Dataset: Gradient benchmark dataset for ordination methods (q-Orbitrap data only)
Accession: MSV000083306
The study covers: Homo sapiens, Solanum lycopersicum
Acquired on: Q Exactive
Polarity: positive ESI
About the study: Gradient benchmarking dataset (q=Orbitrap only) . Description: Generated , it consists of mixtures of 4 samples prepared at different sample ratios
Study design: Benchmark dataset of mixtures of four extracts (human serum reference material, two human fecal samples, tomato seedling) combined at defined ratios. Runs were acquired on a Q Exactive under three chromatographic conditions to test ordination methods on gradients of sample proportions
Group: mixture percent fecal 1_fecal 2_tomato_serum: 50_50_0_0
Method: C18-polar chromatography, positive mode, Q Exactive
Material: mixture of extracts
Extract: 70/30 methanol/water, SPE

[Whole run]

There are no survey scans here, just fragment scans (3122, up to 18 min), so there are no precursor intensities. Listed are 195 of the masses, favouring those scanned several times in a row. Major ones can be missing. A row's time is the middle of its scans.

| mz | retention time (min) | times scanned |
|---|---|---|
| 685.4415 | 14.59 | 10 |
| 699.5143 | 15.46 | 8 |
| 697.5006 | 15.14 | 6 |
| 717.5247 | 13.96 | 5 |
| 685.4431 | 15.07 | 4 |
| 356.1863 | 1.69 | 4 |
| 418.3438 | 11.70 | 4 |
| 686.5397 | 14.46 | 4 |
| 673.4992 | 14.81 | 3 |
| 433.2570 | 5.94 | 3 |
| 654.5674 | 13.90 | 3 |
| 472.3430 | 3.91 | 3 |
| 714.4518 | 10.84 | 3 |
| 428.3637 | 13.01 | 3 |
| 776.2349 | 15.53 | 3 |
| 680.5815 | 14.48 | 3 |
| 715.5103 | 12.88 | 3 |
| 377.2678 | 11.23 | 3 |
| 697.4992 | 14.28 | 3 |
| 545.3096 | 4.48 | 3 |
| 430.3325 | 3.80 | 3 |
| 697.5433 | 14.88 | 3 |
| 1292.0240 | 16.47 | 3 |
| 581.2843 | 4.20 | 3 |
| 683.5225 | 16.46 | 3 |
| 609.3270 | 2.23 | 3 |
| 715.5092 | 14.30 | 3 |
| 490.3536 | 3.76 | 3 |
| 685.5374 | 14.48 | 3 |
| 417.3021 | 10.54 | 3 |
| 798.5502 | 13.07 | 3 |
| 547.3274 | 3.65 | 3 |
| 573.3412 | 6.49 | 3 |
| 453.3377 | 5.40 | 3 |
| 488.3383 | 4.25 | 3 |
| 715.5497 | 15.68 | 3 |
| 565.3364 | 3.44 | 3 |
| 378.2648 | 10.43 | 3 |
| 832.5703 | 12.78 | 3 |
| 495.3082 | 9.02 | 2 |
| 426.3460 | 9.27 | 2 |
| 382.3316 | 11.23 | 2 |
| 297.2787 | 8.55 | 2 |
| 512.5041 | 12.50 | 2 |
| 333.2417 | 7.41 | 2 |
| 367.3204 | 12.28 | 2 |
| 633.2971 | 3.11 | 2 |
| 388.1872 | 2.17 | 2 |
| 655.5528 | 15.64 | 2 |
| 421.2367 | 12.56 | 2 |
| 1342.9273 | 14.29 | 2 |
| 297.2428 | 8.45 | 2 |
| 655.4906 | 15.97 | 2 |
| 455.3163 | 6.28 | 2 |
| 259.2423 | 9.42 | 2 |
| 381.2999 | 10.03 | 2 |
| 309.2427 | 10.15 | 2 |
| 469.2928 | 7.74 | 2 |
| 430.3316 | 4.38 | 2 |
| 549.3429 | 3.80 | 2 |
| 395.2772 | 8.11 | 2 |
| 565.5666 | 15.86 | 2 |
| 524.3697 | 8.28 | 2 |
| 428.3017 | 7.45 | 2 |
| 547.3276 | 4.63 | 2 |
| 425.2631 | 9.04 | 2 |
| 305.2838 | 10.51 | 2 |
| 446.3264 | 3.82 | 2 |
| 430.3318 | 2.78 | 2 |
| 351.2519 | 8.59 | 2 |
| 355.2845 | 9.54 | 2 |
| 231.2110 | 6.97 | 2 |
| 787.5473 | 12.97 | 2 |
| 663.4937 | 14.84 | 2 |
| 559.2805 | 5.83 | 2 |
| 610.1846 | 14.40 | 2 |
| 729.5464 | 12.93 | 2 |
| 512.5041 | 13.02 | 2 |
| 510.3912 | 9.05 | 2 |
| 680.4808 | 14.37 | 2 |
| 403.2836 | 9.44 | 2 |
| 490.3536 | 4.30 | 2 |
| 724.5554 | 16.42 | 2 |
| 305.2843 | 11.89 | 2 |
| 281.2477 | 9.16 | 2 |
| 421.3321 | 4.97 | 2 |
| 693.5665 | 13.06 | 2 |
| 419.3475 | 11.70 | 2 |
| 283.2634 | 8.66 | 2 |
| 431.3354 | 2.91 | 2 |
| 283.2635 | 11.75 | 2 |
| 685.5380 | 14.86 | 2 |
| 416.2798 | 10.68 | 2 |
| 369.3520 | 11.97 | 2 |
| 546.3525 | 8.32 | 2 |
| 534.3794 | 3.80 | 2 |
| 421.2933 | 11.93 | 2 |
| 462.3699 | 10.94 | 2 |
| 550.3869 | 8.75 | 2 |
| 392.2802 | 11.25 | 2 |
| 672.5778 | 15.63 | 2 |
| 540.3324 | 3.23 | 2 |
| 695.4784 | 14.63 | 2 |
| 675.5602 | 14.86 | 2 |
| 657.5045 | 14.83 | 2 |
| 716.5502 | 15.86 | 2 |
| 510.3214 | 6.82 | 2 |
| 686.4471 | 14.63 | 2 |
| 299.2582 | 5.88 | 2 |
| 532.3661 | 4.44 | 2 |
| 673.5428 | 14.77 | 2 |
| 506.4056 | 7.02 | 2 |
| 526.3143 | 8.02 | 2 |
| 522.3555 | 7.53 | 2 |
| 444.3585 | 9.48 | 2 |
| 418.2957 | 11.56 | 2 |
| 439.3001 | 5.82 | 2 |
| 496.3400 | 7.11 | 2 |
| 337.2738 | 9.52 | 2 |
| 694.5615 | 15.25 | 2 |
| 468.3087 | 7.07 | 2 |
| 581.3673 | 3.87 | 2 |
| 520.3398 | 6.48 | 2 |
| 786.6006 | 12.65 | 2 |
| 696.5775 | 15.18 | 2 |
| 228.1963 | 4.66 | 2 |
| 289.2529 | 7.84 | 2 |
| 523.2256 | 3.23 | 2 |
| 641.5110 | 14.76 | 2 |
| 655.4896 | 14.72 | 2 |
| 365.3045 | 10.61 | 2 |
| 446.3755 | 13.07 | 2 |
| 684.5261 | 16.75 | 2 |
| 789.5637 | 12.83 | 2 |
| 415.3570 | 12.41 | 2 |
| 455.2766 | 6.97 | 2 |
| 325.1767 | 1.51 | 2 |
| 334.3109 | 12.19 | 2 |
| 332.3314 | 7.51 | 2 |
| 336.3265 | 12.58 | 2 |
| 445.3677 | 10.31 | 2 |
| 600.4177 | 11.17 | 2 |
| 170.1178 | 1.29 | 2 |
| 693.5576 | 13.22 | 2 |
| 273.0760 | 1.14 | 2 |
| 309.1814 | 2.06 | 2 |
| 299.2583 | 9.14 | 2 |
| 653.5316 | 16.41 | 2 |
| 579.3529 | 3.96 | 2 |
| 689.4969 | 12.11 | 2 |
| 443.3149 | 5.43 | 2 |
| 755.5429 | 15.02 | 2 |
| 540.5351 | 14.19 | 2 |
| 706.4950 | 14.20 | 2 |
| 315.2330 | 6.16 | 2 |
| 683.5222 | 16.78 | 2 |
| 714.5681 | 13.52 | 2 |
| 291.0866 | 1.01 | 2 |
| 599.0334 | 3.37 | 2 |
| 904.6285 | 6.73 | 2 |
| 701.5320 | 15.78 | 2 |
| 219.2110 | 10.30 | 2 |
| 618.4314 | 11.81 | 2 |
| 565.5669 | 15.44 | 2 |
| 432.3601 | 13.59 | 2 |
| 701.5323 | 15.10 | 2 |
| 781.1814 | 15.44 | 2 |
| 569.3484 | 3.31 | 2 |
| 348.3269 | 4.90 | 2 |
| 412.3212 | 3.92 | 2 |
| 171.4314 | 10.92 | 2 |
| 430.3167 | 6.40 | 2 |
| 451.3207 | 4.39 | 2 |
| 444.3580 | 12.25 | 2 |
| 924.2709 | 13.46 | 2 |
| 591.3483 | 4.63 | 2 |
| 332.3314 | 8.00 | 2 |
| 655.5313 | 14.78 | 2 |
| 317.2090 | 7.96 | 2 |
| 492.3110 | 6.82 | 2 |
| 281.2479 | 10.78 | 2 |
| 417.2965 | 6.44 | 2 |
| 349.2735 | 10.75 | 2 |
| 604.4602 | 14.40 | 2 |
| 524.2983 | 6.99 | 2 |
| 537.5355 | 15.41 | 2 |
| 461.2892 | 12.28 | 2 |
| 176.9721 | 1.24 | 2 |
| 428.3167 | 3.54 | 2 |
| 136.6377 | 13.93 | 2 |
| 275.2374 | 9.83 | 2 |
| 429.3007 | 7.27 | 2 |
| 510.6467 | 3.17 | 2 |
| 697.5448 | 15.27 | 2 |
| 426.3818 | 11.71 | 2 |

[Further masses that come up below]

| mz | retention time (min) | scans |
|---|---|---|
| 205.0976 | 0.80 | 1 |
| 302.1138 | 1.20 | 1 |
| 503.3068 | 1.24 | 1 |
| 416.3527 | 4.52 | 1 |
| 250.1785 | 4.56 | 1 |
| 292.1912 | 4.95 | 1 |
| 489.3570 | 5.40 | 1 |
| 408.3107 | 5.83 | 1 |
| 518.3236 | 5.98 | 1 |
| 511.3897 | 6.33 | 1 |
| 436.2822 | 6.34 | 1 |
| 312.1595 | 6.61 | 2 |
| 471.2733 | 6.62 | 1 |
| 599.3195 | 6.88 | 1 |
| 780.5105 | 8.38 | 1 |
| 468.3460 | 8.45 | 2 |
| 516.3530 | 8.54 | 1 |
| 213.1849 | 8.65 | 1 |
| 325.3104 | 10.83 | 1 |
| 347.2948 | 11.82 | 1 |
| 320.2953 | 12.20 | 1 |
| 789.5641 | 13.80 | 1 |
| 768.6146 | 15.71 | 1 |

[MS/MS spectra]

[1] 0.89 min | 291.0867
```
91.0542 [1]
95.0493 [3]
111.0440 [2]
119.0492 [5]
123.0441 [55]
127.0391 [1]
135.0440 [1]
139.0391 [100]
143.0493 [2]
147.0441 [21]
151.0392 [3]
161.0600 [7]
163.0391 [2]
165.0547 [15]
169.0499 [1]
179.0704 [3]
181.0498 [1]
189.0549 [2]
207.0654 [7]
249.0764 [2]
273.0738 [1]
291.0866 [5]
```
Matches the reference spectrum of epicatechin. Formula C15H14O6, ion [M+H]+, structure Oc1cc(O)c2c(c1)OC(c1ccc(O)c(O)c1)C(O)C2. The spectrum does not separate it from 3`,4,4`,5,7-Pentahydroxyflavan (Oc1cc(O)c2c(c1)OC(c1ccc(O)c(O)c1)CC2O).
Peak formulas, by exact mass:
- 291.0866 = precursor
- 249.0764 = C13H13O5+ (loss of C2H2O)
- 207.0654 = C11H11O4+ (loss of C4H4O2)
- 189.0549 = C11H9O3+ (loss of C4H6O3)
- 181.0498 = C9H9O4+ (loss of C6H6O2)
- 179.0704 = C10H11O3+ (loss of C5H4O3)
- 169.0499 = C8H9O4+ (loss of C7H6O2)
- 165.0547 = C9H9O3+ (loss of C6H6O3)
- 163.0391 = C9H7O3+ (loss of C6H8O3)
- 161.0600 = C10H9O2+ (loss of C5H6O4)
- 151.0392 = C8H7O3+ (loss of C7H8O3)
- 147.0441 = C9H7O2+ (loss of C6H8O4)
- 143.0493 = C10H7O+ (loss of C5H8O5)
- 139.0391 = C7H7O3+ (loss of C8H8O3)
- 135.0440 = C8H7O2+ (loss of C7H8O4)
- 127.0391 = C6H7O3+ (loss of C9H8O3)
- 123.0441 = C7H7O2+ (loss of C8H8O4)
- 119.0492 = C8H7O+ (loss of C7H8O5)
- 111.0440 = C6H7O2+ (loss of C9H8O4)
- 95.0493 = C6H7O+ (loss of C9H8O5)

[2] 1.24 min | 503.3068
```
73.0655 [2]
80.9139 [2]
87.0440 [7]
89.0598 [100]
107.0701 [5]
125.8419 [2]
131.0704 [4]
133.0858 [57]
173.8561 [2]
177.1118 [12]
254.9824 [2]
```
[M+H]+ of undecaethylene glycol (C22H46O12); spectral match. OCCOCCOCCOCCOCCOCCOCCOCCOCCOCCOCCO.
Peak formulas, by exact mass:
- 177.1118 = C8H17O4+ (piece *CCOCCOCCOCCO)
- 133.0858 = C6H13O3+ (piece *CCOCCOCCO)
- 131.0704 = C6H11O3+
- 107.0701 = C4H11O3+ (piece *OCCOCCO)
- 89.0598 = C4H9O2+ (piece *CCOCCO)
- 87.0440 = C4H7O2+

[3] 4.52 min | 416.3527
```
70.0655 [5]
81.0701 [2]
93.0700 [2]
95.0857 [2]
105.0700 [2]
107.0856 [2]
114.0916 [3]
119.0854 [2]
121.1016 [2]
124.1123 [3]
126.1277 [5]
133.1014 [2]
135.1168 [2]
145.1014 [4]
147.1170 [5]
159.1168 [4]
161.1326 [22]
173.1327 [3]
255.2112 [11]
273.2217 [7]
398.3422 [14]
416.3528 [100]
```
Putatively Tomatidine (C27H45NO2, [M+H]+): C1(C)C2C(CC3C4CCC5CC(O)CCC5(C)C4CCC32C)OC12CCC(C)CN2.
Peak formulas, by exact mass:
- 416.3528 = precursor
- 398.3422 = C27H44NO+ (loss of H2O)
- 273.2217 = C19H29O+ (loss of C8H17NO)
- 255.2112 = C19H27+ (loss of C8H19NO2)
- 173.1327 = C13H17+
- 161.1326 = C12H17+
- 159.1168 = C12H15+
- 147.1170 = C11H15+
- 145.1014 = C11H13+
- 133.1014 = C10H13+
- 126.1277 = C8H16N+
- 124.1123 = C8H14N+
- 119.0854 = C9H11+
- 114.0916 = C6H12NO+
- 107.0856 = C8H11+
- 105.0700 = C8H9+
- 95.0857 = C7H11+
- 93.0700 = C7H9+
- 81.0701 = C6H9+
- 70.0655 = C4H8N+

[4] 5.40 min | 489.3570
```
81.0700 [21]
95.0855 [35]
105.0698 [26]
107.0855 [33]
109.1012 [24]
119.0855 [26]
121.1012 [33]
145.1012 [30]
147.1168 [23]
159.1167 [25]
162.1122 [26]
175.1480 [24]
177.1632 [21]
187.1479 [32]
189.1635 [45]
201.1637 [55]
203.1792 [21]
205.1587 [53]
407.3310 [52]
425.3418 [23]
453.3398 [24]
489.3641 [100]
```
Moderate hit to arjunic acid, CC1(C)CCC2(C(=O)O)CCC3(C)C(=CCC4C5(C)CC(O)C(O)C(C)(C)C5CCC43C)C2C1O; C30H48O5 as [M+H]+. The formula is firmer than the structure. Ambiguous: euscaphic acid (CC1CCC2(C(=O)O)CCC3(C)C(=CCC4C5(C)CC(O)C(O)C(C)(C)C5CCC43C)C2C1(C)O) fits too.
Peak formulas, by exact mass:
- 425.3418 = C29H45O2+ (loss of CH2O2 + H2O)
- 407.3310 = C29H43O+
- 205.1587 = C14H21O+
- 201.1637 = C15H21+
- 189.1635 = C14H21+
- 187.1479 = C14H19+
- 177.1632 = C13H21+
- 175.1480 = C13H19+
- 159.1167 = C12H15+
- 147.1168 = C11H15+
- 145.1012 = C11H13+
- 119.0855 = C9H11+
- 109.1012 = C8H13+
- 107.0855 = C8H11+
- 105.0698 = C8H9+
- 95.0855 = C7H11+

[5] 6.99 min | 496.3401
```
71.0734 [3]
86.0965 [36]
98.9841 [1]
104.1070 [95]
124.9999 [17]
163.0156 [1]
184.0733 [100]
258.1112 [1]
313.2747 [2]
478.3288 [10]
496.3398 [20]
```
lysophosphatidylcholine; LPC 16:0; C24H50NO7P; [M+H]+. The spectrum gives chain length, not branching or attachment site.
Peak formulas, by exact mass:
- 496.3398 = precursor
- 478.3288 = C24H49NO6P+ (loss of H2O)
- 184.0733 = C5H15NO4P+
- 124.9999 = C2H6O4P+
- 104.1070 = C5H14NO+
- 86.0965 = C5H12N+

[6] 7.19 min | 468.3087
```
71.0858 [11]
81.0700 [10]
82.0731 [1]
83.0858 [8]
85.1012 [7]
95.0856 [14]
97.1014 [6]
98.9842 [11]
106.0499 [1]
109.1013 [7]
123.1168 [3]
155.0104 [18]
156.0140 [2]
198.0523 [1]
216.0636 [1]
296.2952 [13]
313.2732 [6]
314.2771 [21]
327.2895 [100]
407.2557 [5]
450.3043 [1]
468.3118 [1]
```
Level 3: LPE 17:0 | C22H46NO7P | [M+H]+.
Peak formulas, by exact mass:
- 468.3118 = precursor
- 407.2557 = C20H40O6P+ (loss of C2H7NO)
- 327.2895 = C20H39O3+ (loss of C2H8NO4P)
- 313.2732 = C19H37O3+ (loss of C3H10NO4P)
- 296.2952 = C19H38NO+ (loss of C3H9O6P)
- 155.0104 = C3H8O5P+
- 109.1013 = C8H13+
- 98.9842 = H4O4P+
- 97.1014 = C7H13+
- 95.0856 = C7H11+
- 85.1012 = C6H13+
- 83.0858 = C6H11+
- 81.0700 = C6H9+
- 71.0858 = C5H11+

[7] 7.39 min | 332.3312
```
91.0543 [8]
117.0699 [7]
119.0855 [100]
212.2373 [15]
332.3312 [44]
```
Tentatively dodecyl-[(4-ethylphenyl)methyl]-dimethylazanium, CCCCCCCCCCCC[N+](C)(C)Cc1ccc(CC)cc1 or a related isomer (C23H42N, [M]+). (p = 0.52).
Peak formulas, by exact mass:
- 332.3312 = precursor
- 212.2373 = C14H30N+ (loss of C9H12)
- 119.0855 = C9H11+
- 117.0699 = C9H9+
- 91.0543 = C7H7+
Candidates for C23H42N [M]+, with the chance of each:
- dodecyl-[(4-ethylphenyl)methyl]-dimethylazanium, CCCCCCCCCCCC[N+](C)(C)Cc1ccc(CC)cc1 (0.48)
- not listed (0.52)

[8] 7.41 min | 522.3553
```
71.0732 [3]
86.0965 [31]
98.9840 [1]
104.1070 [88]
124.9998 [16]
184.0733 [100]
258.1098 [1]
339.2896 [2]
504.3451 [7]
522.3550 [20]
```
Lipid: LPC 18:1 (C26H52NO7P, [M+H]+).
Peak formulas, by exact mass:
- 522.3550 = precursor
- 504.3451 = C26H51NO6P+ (loss of H2O)
- 184.0733 = C5H15NO4P+
- 124.9998 = C2H6O4P+
- 104.1070 = C5H14NO+
- 86.0965 = C5H12N+

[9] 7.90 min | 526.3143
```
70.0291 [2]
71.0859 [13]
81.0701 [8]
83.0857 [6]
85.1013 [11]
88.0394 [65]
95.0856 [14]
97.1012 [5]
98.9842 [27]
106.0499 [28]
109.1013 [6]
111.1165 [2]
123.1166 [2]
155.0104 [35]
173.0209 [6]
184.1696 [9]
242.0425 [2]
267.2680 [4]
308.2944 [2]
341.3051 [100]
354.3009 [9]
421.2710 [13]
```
[M+H]+ of LPS 18:0, C24H48NO9P. (p = 0.93).
Peak formulas, by exact mass:
- 421.2710 = C21H42O6P+ (loss of C3H7NO3)
- 354.3009 = C21H40NO3+ (loss of C3H9O6P)
- 341.3051 = C21H41O3+ (loss of C3H8NO6P)
- 267.2680 = C18H35O+
- 184.1696 = C11H22NO+
- 173.0209 = C3H10O6P+
- 155.0104 = C3H8O5P+
- 109.1013 = C8H13+
- 106.0499 = C3H8NO3+
- 98.9842 = H4O4P+
- 97.1012 = C7H13+
- 95.0856 = C7H11+
- 88.0394 = C3H6NO2+
- 85.1013 = C6H13+
- 83.0857 = C6H11+
- 81.0701 = C6H9+
- 71.0859 = C5H11+

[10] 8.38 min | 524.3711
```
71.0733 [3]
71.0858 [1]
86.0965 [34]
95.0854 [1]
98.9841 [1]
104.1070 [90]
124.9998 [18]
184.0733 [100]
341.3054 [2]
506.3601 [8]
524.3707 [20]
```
Fragments are those of a lysophosphatidylcholine. Mass fits LPC 18:0, C26H54NO7P, as [M+H]+.
Peak formulas, by exact mass:
- 524.3707 = precursor
- 506.3601 = C26H53NO6P+ (loss of H2O)
- 184.0733 = C5H15NO4P+
- 124.9998 = C2H6O4P+
- 104.1070 = C5H14NO+
- 86.0965 = C5H12N+

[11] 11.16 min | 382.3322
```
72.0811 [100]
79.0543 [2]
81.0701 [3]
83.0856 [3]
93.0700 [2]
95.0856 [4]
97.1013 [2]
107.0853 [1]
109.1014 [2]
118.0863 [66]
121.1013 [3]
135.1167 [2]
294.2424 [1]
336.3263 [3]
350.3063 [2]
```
Probably FA 18:1 amide of valine, C23H43NO3, as [M+H]+. (p = 0.86).
Peak formulas, by exact mass:
- 118.0863 = C5H12NO2+
- 72.0811 = C4H10N+

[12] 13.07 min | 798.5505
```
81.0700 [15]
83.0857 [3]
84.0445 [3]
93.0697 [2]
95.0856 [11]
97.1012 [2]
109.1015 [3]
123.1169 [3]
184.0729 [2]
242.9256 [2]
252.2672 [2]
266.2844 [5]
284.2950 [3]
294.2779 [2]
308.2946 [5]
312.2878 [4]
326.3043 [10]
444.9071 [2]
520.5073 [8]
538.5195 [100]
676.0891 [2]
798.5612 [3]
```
Probably PI-Cer 34:0;O3, C40H80NO12P, as [M+H]+. (p = 0.73).
Peak formulas, by exact mass:
- 538.5195 = C34H68NO3+
- 520.5073 = C34H66NO2+
- 308.2946 = C20H38NO+
- 266.2844 = C18H36N+
- 95.0856 = C7H11+
- 81.0700 = C6H9+

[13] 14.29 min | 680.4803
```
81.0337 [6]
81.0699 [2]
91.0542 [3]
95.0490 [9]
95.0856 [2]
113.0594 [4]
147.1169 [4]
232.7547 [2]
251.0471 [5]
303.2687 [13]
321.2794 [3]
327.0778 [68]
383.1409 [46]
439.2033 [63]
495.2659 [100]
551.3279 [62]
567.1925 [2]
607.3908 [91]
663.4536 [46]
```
Likely Tris(2,4-di-tert-butylphenyl)phosphate, CC(C)(C)c1ccc(OP(=O)(Oc2ccc(C(C)(C)C)cc2C(C)(C)C)Oc2ccc(C(C)(C)C)cc2C(C)(C)C)c(C(C)(C)C)c1 (C42H63O4P, [M+NH4]+). (p = 0.82).
Peak formulas, by exact mass:
- 663.4536 = C42H64O4P+ (loss of NH3)
- 607.3908 = C38H56O4P+ (loss of C4H11N)
- 551.3279 = C34H48O4P+ (loss of C8H19N)
- 495.2659 = C30H40O4P+ (loss of C12H27N)
- 439.2033 = C26H32O4P+
- 383.1409 = C22H24O4P+
- 327.0778 = C18H16O4P+
- 303.2687 = C21H35O+
- 251.0471 = C12H12O4P+
- 95.0490 = C6H7O+
- 81.0337 = C5H5O+
Candidates for C42H63O4P [M+NH4]+, with the chance of each:
- Tris(2,4-di-tert-butylphenyl)phosphate, CC(C)(C)c1ccc(OP(=O)(Oc2ccc(C(C)(C)C)cc2C(C)(C)C)Oc2ccc(C(C)(C)C)cc2C(C)(C)C)c(C(C)(C)C)c1 (0.82)
- not listed (0.18)

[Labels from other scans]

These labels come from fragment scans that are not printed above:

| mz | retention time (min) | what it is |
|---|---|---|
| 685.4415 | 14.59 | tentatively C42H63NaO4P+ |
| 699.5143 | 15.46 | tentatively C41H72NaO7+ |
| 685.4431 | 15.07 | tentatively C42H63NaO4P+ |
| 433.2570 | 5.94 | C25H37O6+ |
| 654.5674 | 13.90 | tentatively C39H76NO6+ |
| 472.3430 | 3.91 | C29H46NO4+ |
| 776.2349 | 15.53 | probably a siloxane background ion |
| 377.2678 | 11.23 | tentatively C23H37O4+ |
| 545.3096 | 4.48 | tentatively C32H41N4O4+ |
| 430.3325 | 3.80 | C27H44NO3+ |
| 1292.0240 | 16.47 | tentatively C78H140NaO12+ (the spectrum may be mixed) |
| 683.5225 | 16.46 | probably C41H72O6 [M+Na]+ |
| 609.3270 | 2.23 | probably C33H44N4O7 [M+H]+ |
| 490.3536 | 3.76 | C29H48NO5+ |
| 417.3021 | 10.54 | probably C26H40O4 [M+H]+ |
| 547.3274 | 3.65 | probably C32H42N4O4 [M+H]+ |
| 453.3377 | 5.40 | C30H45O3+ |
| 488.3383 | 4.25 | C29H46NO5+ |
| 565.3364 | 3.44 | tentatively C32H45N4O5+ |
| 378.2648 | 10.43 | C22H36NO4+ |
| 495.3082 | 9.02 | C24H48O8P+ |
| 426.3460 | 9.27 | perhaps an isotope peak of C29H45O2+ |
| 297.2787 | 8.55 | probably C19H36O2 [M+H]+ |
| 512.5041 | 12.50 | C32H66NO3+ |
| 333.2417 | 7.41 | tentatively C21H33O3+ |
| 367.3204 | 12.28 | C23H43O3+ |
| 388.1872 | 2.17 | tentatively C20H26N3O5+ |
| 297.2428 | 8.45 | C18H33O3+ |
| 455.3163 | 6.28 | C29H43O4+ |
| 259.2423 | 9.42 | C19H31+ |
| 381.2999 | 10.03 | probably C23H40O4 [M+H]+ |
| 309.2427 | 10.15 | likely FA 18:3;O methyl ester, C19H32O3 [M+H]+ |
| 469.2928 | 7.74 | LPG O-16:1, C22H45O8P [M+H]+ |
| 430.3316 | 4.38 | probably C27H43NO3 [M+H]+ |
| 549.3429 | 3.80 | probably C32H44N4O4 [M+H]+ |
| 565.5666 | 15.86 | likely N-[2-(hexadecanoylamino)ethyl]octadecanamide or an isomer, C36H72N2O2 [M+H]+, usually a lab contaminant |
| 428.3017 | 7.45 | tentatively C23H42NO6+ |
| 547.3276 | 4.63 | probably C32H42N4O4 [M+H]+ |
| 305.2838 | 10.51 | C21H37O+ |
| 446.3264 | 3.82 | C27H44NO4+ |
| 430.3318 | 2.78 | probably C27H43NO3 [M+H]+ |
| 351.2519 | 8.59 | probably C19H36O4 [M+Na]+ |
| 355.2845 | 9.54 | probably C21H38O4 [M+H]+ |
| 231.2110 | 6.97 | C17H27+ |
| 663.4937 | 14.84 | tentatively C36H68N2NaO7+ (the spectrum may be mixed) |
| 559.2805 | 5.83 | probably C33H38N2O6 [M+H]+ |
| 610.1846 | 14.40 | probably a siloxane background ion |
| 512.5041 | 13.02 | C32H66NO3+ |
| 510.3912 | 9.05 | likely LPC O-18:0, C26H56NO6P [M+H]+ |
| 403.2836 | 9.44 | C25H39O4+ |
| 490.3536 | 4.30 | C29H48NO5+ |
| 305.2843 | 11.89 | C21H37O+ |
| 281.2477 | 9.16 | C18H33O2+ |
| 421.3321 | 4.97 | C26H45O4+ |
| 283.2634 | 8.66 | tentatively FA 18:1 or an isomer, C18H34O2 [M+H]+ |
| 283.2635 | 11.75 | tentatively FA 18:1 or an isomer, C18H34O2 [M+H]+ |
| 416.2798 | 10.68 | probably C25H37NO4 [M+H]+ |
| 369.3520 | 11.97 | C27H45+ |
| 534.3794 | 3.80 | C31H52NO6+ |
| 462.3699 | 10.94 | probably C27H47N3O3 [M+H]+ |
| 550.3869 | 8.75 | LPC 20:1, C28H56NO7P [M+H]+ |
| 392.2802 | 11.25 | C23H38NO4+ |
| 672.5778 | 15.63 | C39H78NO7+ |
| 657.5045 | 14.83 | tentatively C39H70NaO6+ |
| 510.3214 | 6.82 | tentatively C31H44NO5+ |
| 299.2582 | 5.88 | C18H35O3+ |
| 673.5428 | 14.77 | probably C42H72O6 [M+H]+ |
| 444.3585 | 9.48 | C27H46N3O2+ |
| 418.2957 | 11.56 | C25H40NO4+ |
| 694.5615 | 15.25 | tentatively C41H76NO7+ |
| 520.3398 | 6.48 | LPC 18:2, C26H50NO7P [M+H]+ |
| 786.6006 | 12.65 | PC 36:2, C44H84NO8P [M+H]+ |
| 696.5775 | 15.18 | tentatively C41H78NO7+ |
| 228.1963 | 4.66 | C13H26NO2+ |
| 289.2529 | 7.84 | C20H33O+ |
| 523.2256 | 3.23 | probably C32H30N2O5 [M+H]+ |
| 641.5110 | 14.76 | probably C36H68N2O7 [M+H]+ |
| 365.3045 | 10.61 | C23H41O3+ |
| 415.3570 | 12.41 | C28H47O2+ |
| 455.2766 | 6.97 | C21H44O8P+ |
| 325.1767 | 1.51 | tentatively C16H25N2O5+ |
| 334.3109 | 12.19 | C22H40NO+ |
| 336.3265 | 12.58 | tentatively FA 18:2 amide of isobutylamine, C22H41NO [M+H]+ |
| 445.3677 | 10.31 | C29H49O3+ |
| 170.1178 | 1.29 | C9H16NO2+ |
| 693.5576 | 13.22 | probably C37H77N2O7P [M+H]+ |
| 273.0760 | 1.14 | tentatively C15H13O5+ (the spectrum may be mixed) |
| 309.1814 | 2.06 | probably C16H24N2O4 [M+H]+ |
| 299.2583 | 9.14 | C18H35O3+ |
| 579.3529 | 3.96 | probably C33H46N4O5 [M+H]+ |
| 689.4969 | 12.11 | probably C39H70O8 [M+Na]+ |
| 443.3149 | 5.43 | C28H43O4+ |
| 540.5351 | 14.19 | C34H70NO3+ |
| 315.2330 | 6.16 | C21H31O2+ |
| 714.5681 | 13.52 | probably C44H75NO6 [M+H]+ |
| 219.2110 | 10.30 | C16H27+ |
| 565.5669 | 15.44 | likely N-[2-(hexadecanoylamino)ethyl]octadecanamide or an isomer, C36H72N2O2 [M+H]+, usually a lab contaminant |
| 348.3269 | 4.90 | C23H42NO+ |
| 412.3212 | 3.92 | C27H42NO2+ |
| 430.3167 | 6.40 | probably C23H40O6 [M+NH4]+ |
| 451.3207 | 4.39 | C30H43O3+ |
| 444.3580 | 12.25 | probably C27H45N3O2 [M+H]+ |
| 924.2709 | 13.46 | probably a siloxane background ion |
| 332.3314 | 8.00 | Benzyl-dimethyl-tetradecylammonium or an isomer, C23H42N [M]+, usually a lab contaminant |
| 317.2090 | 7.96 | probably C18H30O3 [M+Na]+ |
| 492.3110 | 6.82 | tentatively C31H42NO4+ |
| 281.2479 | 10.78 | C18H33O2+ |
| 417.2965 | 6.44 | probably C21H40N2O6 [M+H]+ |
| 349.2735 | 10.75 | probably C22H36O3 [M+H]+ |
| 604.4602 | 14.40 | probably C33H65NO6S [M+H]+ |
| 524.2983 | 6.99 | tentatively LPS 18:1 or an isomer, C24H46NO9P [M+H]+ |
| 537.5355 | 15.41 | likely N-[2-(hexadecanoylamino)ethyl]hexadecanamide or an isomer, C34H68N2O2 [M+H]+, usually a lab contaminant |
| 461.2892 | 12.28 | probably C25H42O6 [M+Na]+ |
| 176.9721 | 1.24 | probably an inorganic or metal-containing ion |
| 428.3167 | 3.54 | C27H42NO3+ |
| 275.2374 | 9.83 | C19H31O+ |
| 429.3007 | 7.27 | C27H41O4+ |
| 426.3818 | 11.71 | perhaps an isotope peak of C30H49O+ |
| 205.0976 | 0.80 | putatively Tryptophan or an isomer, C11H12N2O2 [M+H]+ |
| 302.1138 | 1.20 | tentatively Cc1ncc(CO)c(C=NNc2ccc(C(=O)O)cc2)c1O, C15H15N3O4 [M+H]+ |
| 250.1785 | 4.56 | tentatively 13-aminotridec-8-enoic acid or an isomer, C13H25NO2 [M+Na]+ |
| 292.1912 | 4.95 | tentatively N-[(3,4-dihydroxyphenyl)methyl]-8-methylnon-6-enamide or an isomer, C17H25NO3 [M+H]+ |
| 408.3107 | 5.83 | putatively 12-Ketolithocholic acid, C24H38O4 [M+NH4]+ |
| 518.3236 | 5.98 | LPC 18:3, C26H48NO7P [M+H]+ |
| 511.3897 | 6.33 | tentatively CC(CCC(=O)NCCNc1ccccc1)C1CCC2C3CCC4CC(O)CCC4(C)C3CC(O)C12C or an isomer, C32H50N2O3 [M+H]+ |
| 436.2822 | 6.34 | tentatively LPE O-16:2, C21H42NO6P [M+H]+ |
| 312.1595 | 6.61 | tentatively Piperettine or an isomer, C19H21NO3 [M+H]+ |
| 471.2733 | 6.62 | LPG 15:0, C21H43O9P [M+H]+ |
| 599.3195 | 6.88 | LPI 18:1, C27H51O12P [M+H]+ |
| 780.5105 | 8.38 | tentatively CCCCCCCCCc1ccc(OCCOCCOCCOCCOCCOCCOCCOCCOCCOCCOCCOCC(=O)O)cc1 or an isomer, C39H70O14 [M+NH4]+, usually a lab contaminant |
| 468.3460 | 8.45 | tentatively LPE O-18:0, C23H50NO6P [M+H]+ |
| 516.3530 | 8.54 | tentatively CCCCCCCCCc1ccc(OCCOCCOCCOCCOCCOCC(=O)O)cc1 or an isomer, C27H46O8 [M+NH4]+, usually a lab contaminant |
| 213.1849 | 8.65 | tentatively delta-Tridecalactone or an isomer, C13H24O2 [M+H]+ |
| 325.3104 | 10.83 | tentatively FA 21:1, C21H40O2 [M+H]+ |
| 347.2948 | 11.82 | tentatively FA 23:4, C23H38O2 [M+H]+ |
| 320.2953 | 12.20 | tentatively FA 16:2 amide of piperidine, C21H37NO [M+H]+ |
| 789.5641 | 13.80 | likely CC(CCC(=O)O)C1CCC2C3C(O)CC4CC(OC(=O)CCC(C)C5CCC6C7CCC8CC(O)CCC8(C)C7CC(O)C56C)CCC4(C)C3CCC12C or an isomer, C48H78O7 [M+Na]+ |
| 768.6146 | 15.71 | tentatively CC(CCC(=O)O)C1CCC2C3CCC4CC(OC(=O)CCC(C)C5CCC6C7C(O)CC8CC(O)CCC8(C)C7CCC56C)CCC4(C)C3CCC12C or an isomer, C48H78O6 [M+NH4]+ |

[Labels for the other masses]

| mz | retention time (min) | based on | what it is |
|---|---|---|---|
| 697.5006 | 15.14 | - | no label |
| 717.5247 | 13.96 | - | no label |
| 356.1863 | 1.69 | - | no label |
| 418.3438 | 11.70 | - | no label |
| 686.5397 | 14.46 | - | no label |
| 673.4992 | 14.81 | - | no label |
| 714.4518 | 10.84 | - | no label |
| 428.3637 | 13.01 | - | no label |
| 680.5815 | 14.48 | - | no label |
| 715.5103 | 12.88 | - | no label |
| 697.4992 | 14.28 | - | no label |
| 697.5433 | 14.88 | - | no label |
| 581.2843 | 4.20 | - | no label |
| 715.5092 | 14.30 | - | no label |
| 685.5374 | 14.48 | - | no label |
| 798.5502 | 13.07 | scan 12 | likely PI-Cer 34:0;O3, C40H80NO12P [M+H]+ |
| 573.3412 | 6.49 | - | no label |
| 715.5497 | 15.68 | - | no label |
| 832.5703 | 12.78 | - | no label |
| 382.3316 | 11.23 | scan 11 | likely FA 18:1 amide of valine, C23H43NO3 [M+H]+ |
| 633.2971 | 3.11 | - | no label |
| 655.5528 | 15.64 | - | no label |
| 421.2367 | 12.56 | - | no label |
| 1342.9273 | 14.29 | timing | probably [2M+NH4]+ of the molecule that gives 680.4808 (likely Tris(2,4-di-tert-butylphenyl)phosphate), usually a lab contaminant |
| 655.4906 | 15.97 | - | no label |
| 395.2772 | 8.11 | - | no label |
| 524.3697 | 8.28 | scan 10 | LPC 18:0, C26H54NO7P [M+H]+ |
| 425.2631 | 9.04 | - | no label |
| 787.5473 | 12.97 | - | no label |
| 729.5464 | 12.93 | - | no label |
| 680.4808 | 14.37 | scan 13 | likely Tris(2,4-di-tert-butylphenyl)phosphate, C42H63O4P [M+NH4]+, usually a lab contaminant |
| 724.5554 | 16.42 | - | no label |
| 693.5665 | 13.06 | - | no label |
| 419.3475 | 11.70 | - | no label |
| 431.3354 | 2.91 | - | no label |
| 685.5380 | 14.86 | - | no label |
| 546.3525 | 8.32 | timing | probably [M+Na]+ of the molecule that gives 524.3697 (LPC 18:0) |
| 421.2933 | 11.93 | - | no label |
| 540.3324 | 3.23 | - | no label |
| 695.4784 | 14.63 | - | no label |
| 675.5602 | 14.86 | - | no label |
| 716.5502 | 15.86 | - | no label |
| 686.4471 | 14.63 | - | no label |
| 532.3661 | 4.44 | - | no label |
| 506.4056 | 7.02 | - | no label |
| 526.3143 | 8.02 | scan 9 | LPS 18:0, C24H48NO9P [M+H]+ |
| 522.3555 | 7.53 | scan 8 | LPC 18:1, C26H52NO7P [M+H]+ |
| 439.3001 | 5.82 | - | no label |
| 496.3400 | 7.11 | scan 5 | LPC 16:0, C24H50NO7P [M+H]+ |
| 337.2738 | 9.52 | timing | probably [M+H-H2O]+ of the molecule that gives 355.2845 (C21H38O4) |
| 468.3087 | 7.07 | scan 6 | LPE 17:0, C22H46NO7P [M+H]+ |
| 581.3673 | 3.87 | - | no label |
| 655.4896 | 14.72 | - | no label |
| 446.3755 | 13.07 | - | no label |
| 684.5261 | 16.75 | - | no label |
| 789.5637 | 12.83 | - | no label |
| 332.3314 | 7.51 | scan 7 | tentatively dodecyl-[(4-ethylphenyl)methyl]-dimethylazanium or an isomer, C23H42N [M]+, usually a lab contaminant |
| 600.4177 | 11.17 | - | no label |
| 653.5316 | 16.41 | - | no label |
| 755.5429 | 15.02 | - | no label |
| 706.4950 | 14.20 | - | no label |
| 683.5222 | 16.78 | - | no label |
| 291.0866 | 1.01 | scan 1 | putatively epicatechin or an isomer, C15H14O6 [M+H]+ |
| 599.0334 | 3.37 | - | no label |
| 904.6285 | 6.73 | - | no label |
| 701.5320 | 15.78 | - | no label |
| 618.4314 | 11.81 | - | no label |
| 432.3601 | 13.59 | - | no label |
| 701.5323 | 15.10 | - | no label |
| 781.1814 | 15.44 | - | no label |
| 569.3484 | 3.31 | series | likely an ethoxylated polymer, in a series 44.026 Da apart in neutral mass |
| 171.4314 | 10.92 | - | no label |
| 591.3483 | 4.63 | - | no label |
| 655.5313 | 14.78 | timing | probably [M+H-H2O]+ of the molecule that gives 673.5428 (C42H72O6) |
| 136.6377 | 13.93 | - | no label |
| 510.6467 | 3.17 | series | likely an ethoxylated polymer, in a series 44.026 Da apart in neutral mass |
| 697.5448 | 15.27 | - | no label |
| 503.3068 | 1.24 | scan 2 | putatively undecaethylene glycol, C22H46O12 [M+H]+, usually a lab contaminant |
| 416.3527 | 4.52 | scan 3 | putatively Tomatidine, C27H45NO2 [M+H]+ |
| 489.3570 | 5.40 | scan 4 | tentatively arjunic acid or an isomer, C30H48O5 [M+H]+ |

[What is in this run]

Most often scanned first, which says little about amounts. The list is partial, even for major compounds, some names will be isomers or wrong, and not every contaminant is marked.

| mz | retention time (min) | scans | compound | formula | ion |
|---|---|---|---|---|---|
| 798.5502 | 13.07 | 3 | likely PI-Cer 34:0;O3 | C40H80NO12P | [M+H]+ |
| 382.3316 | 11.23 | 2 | likely FA 18:1 amide of valine | C23H43NO3 | [M+H]+ |
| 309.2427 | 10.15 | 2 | likely FA 18:3;O methyl ester | C19H32O3 | [M+H]+ |
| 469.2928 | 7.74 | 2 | LPG O-16:1 | C22H45O8P | [M+H]+ |
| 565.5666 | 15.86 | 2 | likely N-[2-(hexadecanoylamino)ethyl]octadecanamide or an isomer, usually a lab contaminant | C36H72N2O2 | [M+H]+ |
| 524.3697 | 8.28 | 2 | LPC 18:0 | C26H54NO7P | [M+H]+ |
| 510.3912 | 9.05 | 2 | likely LPC O-18:0 | C26H56NO6P | [M+H]+ |
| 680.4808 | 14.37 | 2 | likely Tris(2,4-di-tert-butylphenyl)phosphate, usually a lab contaminant | C42H63O4P | [M+NH4]+ |
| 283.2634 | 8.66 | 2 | tentatively FA 18:1 or an isomer | C18H34O2 | [M+H]+ |
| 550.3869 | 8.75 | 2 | LPC 20:1 | C28H56NO7P | [M+H]+ |
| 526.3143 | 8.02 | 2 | LPS 18:0 | C24H48NO9P | [M+H]+ |
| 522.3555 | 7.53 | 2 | LPC 18:1 | C26H52NO7P | [M+H]+ |
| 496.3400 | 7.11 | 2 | LPC 16:0 | C24H50NO7P | [M+H]+ |
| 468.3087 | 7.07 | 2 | LPE 17:0 | C22H46NO7P | [M+H]+ |
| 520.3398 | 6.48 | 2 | LPC 18:2 | C26H50NO7P | [M+H]+ |
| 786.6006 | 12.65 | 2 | PC 36:2 | C44H84NO8P | [M+H]+ |
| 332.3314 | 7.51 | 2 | tentatively dodecyl-[(4-ethylphenyl)methyl]-dimethylazanium or an isomer, usually a lab contaminant | C23H42N | [M]+ |
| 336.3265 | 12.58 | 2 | tentatively FA 18:2 amide of isobutylamine | C22H41NO | [M+H]+ |
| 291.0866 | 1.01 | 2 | putatively epicatechin or an isomer | C15H14O6 | [M+H]+ |
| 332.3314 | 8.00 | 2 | Benzyl-dimethyl-tetradecylammonium or an isomer, usually a lab contaminant | C23H42N | [M]+ |
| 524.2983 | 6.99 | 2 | tentatively LPS 18:1 or an isomer | C24H46NO9P | [M+H]+ |
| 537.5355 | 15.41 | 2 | likely N-[2-(hexadecanoylamino)ethyl]hexadecanamide or an isomer, usually a lab contaminant | C34H68N2O2 | [M+H]+ |
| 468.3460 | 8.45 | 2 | tentatively LPE O-18:0 | C23H50NO6P | [M+H]+ |
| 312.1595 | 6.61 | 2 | tentatively Piperettine or an isomer | C19H21NO3 | [M+H]+ |
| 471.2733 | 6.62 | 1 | LPG 15:0 | C21H43O9P | [M+H]+ |
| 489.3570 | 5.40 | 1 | tentatively arjunic acid or an isomer | C30H48O5 | [M+H]+ |
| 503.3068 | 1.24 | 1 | putatively undecaethylene glycol, usually a lab contaminant | C22H46O12 | [M+H]+ |
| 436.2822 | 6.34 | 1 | tentatively LPE O-16:2 | C21H42NO6P | [M+H]+ |
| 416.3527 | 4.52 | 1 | putatively Tomatidine | C27H45NO2 | [M+H]+ |
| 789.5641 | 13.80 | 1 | likely CC(CCC(=O)O)C1CCC2C3C(O)CC4CC(OC(=O)CCC(C)C5CCC6C7CCC8CC(O)CCC8(C)C7CC(O)C56C)CCC4(C)C3CCC12C or an isomer | C48H78O7 | [M+Na]+ |
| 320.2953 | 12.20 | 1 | tentatively FA 16:2 amide of piperidine | C21H37NO | [M+H]+ |
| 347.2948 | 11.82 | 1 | tentatively FA 23:4 | C23H38O2 | [M+H]+ |
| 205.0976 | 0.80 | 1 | putatively Tryptophan or an isomer | C11H12N2O2 | [M+H]+ |
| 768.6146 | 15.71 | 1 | tentatively CC(CCC(=O)O)C1CCC2C3CCC4CC(OC(=O)CCC(C)C5CCC6C7C(O)CC8CC(O)CCC8(C)C7CCC56C)CCC4(C)C3CCC12C or an isomer | C48H78O6 | [M+NH4]+ |
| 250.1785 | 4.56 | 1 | tentatively 13-aminotridec-8-enoic acid or an isomer | C13H25NO2 | [M+Na]+ |
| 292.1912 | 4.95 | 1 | tentatively N-[(3,4-dihydroxyphenyl)methyl]-8-methylnon-6-enamide or an isomer | C17H25NO3 | [M+H]+ |
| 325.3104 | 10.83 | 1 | tentatively FA 21:1 | C21H40O2 | [M+H]+ |
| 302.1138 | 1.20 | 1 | tentatively Cc1ncc(CO)c(C=NNc2ccc(C(=O)O)cc2)c1O | C15H15N3O4 | [M+H]+ |
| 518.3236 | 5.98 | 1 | LPC 18:3 | C26H48NO7P | [M+H]+ |
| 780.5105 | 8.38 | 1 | tentatively CCCCCCCCCc1ccc(OCCOCCOCCOCCOCCOCCOCCOCCOCCOCCOCCOCC(=O)O)cc1 or an isomer, usually a lab contaminant | C39H70O14 | [M+NH4]+ |
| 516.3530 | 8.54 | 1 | tentatively CCCCCCCCCc1ccc(OCCOCCOCCOCCOCCOCC(=O)O)cc1 or an isomer, usually a lab contaminant | C27H46O8 | [M+NH4]+ |
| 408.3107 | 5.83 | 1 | putatively 12-Ketolithocholic acid | C24H38O4 | [M+NH4]+ |
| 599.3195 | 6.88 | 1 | LPI 18:1 | C27H51O12P | [M+H]+ |
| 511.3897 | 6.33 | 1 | tentatively CC(CCC(=O)NCCNc1ccccc1)C1CCC2C3CCC4CC(O)CCC4(C)C3CC(O)C12C or an isomer | C32H50N2O3 | [M+H]+ |
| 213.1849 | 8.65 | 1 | tentatively delta-Tridecalactone or an isomer | C13H24O2 | [M+H]+ |